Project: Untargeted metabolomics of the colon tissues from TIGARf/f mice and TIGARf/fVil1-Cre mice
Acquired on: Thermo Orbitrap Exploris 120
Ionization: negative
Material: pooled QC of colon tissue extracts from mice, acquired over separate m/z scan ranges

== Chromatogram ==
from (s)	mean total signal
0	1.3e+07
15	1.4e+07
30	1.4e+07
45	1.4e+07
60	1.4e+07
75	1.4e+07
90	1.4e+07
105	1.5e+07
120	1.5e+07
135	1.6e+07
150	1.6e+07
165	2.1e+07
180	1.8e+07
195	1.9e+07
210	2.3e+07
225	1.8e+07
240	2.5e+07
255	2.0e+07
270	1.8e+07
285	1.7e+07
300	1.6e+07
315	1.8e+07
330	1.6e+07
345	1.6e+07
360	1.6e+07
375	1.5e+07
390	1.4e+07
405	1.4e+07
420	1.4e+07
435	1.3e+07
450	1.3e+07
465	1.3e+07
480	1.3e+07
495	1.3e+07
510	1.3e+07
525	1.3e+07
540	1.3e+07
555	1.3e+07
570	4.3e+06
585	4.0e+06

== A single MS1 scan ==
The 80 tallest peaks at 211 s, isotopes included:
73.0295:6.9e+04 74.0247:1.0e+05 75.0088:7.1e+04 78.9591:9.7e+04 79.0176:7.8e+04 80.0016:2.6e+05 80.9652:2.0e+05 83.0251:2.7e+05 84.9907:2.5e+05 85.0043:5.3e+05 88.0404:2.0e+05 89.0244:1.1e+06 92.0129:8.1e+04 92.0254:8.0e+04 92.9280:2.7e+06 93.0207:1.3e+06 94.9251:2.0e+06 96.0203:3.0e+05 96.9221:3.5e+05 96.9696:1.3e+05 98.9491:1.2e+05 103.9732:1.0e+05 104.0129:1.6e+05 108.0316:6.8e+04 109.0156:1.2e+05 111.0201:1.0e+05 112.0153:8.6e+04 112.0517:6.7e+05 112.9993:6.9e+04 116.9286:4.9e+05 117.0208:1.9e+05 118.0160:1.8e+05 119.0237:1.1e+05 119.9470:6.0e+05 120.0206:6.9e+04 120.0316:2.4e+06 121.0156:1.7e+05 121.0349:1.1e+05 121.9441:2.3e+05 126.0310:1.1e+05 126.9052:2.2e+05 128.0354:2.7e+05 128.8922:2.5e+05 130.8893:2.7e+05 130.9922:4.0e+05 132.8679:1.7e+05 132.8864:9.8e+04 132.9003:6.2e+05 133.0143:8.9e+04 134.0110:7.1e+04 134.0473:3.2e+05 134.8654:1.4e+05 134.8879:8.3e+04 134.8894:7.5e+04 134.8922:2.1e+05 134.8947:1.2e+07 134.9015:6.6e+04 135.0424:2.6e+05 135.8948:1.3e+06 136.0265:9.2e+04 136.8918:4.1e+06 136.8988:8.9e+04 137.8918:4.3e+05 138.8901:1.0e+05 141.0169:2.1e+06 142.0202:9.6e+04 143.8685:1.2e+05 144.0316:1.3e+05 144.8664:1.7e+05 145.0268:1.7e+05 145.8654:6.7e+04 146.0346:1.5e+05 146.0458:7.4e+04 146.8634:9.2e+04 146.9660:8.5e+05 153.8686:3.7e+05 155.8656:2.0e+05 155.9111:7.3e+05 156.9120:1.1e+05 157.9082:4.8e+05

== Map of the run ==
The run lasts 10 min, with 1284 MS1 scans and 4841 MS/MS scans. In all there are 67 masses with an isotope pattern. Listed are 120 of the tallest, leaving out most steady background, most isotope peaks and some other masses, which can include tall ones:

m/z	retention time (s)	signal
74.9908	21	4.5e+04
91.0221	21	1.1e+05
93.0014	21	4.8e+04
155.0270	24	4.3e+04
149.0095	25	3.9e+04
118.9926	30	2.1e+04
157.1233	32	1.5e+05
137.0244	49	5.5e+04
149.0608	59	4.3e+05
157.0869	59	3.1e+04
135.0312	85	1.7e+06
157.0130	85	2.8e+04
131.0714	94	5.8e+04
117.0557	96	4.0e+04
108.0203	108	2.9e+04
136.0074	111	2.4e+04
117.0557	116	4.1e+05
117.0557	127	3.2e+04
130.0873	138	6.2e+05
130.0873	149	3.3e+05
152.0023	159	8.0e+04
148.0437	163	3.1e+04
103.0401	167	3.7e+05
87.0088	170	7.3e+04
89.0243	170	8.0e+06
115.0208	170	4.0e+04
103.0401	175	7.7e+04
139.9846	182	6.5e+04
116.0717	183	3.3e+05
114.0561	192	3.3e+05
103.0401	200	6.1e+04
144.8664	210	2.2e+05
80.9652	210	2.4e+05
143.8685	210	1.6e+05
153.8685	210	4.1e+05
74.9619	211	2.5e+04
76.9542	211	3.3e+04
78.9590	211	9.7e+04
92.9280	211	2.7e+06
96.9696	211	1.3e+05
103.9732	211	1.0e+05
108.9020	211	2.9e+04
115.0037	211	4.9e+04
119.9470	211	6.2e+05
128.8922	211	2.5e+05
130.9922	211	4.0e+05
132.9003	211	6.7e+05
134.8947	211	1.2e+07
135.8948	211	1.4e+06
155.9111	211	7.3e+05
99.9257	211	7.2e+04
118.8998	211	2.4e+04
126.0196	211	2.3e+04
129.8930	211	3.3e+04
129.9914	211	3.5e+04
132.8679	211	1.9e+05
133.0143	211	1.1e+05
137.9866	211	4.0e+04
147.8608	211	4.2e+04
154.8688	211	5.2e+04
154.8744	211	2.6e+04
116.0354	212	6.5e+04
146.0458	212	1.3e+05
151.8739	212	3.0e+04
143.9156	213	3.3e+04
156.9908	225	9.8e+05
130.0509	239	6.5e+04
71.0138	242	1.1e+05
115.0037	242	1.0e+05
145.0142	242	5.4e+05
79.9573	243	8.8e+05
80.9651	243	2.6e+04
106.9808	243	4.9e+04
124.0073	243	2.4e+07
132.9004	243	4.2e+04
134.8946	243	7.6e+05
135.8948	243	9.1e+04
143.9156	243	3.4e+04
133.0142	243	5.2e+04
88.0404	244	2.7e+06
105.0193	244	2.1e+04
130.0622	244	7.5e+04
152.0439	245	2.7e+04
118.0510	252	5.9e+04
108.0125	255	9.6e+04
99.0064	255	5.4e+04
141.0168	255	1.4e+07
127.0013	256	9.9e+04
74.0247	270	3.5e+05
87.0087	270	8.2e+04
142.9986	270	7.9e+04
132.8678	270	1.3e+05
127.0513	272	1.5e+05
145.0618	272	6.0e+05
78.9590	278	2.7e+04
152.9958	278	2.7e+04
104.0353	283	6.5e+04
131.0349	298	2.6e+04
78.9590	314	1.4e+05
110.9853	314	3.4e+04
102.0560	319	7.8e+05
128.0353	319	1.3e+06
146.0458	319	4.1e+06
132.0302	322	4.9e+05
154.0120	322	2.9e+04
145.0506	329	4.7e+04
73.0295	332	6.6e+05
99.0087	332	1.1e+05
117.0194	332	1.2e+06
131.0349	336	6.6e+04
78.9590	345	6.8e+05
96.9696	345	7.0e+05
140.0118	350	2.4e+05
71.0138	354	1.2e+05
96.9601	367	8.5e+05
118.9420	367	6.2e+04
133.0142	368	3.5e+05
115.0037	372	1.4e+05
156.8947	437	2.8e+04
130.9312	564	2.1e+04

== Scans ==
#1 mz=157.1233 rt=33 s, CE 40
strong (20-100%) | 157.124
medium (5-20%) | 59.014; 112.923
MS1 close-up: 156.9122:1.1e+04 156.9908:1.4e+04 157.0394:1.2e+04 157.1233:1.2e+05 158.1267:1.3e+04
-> C9H17O2-; most likely C9H18O2 as [M-H]-. No structure assigned.
Structure candidates for C9H18O2 [M-H]-, most likely first: 3-ethyl-3,4-dimethylpentanoic acid, CCC(C)(CC(=O)O)C(C)C 0.04 | 3,5,5-trimethyl-hexanoic acid, CC(CC(=O)O)CC(C)(C)C 0.04 | Heptyl acetate, CCCCCCCOC(C)=O 0.04 | something else 0.88
Peaks: 157.124 = precursor | 59.014 = C2H3O2- loss of C7H14

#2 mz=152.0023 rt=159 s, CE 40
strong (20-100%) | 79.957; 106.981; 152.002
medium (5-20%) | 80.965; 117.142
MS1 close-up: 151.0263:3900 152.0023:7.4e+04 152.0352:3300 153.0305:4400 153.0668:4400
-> C3H6NO4S-; most likely C3H7NO4S as [M-H]-. No structure assigned.
Structure candidates for C3H7NO4S [M-H]-, most likely first: 2-formamidoethanesulfonic acid, O=CNCCS(=O)(=O)O (in silico) 0.19 | something else 0.81
Peaks: 152.002 = precursor | 106.981 = C2H3O3S- loss of CH3NO | 80.965 = HO3S- loss of C3H5NO

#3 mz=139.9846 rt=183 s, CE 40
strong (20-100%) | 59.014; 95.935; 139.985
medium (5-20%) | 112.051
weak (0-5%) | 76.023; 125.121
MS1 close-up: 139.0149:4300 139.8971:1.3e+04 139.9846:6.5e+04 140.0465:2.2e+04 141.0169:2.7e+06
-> C2H6NO2S2-; most likely C2H7NO2S2 as [M-H]-. No structure assigned.
Structure candidates for C2H7NO2S2 [M-H]-, most likely first: [hydroxysulfonothioyl(methyl)amino]methane, CN(C)S(=O)(O)=S 0.48 | Thiotaurine, NCCS(=O)(O)=S 0.09 | something else 0.43
Peaks: 139.985 = precursor | 59.014 = C2H3O2- loss of H3NS2

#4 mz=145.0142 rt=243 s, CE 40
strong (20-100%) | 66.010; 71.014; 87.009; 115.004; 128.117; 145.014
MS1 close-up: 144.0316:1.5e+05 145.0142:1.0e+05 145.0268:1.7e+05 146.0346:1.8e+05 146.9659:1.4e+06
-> C5H5O5-; most likely C5H6O5 as [M-H]-. No structure assigned.
Structure candidates for C5H6O5 [M-H]-, most likely first: Dehydro-arabinono-1,4-lactone, O=C1OC(CO)C(O)=C1O 0.06 | 3-(hydroxymethyl)-1,4-dioxane-2,5-dione, O=C1COC(=O)C(CO)O1 0.04 | something else 0.90
Peaks: 145.014 = precursor | 115.004 = C4H3O4- loss of CH2O | 87.009 = C3H3O3- loss of C2H2O2 | 71.014 = C3H3O2- loss of C2H2O3

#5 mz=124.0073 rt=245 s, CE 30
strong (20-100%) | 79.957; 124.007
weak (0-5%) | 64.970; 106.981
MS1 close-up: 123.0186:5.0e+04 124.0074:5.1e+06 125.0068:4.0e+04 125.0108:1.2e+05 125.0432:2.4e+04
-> C2H7NO3S, seen as [M-H]-; assigned to Taurine, NCCS(=O)(=O)O.
Structure candidates for C2H7NO3S [M-H]-, most likely first: Taurine, NCCS(=O)(=O)O 0.97 | something else 0.03

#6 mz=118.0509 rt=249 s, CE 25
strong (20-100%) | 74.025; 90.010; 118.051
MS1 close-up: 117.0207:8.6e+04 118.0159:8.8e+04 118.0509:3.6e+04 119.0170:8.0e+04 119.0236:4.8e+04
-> C4H8NO3-; most likely C4H9NO3 as [M-H]-. No structure assigned. This scan alone may not settle the call. The spectrum may be mixed.
Structure candidates for C4H9NO3 [M-H]-, most likely first: threonine, CC(O)C(N)C(=O)O 0.33 | O-methylserine, COCC(N)C(=O)O 0.08 | .gamma.-Amino-.beta.-hydroxybutyric acid, NCC(O)CC(=O)O 0.06 | something else 0.53
Peaks: 118.051 = precursor | 74.025 = C2H4NO2- loss of C2H4O

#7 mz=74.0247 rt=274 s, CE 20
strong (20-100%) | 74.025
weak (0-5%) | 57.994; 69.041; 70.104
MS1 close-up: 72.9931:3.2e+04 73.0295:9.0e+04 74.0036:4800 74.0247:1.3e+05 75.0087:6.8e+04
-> C2H4NO2-; most likely C2H5NO2 as [M-H]-. No structure assigned.

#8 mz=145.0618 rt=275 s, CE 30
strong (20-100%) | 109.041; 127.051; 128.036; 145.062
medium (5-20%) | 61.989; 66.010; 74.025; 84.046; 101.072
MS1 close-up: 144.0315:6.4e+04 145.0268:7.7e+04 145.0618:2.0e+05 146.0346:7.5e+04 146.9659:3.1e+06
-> Level 2: Glutamine | C5H10N2O3 | [M-H]- | NC(=O)CCC(N)C(=O)O.
Peaks: 145.062 = precursor | 128.036 = C5H6NO3- loss of NH3 | 127.051 = C5H7N2O2- loss of H2O | 109.041 = C5H5N2O- loss of 2 H2O | 101.072 = C4H9N2O- loss of CO2 | 84.046 = C4H6NO- loss of CH3NO2 | 74.025 = C2H4NO2- glycinate

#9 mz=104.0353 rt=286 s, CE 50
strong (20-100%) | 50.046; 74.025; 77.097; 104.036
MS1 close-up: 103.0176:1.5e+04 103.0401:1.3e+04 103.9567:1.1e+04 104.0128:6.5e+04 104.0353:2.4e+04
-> C3H6NO3-; most likely C3H7NO3 as [M-H]-. No structure assigned. The spectrum may be mixed.

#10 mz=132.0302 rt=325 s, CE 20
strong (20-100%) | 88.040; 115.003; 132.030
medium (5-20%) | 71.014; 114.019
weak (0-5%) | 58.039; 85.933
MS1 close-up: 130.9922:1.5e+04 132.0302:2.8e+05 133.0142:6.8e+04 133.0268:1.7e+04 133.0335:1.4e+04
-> C4H7NO4, seen as [M-H]-; assigned to Aspartic acid, NC(CC(=O)O)C(=O)O.
Structure candidates for C4H7NO4 [M-H]-, most likely first: Aspartic acid, NC(CC(=O)O)C(=O)O 0.97 | something else 0.03
Peaks: 132.030 = precursor | 115.003 = C4H3O4- loss of NH3 | 114.019 = C4H4NO3- loss of H2O | 88.040 = C3H6NO2- loss of CO2 | 71.014 = C3H3O2- loss of CH3NO2

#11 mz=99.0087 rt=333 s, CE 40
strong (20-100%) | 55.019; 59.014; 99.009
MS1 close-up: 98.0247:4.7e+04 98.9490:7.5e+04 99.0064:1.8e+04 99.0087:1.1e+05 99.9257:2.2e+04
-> C4H3O3-; most likely C4H4O3 as [M-H]-. No structure assigned.
Structure candidates for C4H4O3 [M-H]-, most likely first: Succinic anhydride, O=C1CCC(=O)O1 0.15 | something else 0.85
Peaks: 99.009 = precursor | 55.019 = C3H3O- loss of CO2

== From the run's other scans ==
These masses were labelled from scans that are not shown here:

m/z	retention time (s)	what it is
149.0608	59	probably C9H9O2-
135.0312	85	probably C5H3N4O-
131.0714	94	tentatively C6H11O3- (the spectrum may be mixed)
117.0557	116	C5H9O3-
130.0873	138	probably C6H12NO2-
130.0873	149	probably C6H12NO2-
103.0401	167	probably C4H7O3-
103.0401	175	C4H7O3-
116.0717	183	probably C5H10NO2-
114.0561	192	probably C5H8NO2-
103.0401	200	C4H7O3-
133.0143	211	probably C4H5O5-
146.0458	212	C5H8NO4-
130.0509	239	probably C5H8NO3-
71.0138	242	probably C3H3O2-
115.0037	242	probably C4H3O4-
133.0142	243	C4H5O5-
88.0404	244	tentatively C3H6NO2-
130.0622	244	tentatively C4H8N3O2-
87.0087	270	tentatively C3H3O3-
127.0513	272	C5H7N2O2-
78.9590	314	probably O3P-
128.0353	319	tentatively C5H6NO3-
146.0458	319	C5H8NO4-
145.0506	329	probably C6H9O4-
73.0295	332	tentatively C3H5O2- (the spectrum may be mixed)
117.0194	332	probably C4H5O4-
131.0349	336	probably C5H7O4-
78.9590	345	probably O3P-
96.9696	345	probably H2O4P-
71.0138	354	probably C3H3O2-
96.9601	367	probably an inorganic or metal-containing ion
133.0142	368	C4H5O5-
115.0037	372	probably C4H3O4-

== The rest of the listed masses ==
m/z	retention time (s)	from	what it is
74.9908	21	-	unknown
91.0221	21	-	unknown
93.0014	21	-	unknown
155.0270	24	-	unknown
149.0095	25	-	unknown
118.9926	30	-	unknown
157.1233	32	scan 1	probably C9H18O2 [M-H]-
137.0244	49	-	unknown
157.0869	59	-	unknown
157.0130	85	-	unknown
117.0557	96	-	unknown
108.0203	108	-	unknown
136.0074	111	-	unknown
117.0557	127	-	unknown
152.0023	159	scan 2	probably C3H7NO4S [M-H]-
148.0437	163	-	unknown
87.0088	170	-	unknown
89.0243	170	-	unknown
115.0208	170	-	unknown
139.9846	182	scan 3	probably C2H7NO2S2 [M-H]-
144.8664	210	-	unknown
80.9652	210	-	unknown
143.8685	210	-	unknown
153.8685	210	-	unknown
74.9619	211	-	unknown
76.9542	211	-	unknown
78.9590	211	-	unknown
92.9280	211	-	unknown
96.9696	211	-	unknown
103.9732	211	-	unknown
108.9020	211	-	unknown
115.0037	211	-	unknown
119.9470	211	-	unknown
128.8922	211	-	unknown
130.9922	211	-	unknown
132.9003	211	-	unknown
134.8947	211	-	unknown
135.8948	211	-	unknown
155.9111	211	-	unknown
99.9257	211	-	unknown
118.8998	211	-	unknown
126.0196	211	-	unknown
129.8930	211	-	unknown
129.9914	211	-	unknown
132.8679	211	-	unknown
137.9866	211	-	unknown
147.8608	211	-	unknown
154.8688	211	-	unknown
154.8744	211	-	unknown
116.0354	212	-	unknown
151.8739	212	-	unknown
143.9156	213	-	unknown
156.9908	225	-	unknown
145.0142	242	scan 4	probably C5H6O5 [M-H]-
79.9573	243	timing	probably an in-source fragment of the molecule that gives 124.0073 (Taurine)
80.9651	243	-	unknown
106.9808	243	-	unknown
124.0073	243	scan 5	Taurine, C2H7NO3S [M-H]-
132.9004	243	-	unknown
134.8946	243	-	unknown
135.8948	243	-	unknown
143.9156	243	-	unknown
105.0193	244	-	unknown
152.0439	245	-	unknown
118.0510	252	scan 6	probably C4H9NO3 [M-H]- (the spectrum may be mixed)
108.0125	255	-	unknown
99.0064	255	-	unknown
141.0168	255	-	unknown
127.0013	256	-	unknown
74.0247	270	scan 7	probably C2H5NO2 [M-H]-
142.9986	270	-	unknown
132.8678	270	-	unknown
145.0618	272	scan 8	putatively Glutamine, C5H10N2O3 [M-H]-
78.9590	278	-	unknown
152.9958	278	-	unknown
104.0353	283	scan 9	probably C3H7NO3 [M-H]- (the spectrum may be mixed)
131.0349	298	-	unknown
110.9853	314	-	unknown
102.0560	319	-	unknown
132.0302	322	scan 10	Aspartic acid, C4H7NO4 [M-H]-
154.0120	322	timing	probably [M+Na-2H]- of the molecule that gives 132.0302 (Aspartic acid)
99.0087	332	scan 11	probably C4H4O3 [M-H]-
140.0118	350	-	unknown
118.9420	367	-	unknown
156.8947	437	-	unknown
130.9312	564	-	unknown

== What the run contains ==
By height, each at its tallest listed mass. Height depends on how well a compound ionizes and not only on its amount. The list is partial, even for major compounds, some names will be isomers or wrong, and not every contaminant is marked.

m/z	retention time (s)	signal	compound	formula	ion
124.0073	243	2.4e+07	Taurine	C2H7NO3S	[M-H]-
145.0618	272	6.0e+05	putatively Glutamine	C5H10N2O3	[M-H]-
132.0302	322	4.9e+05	Aspartic acid	C4H7NO4	[M-H]-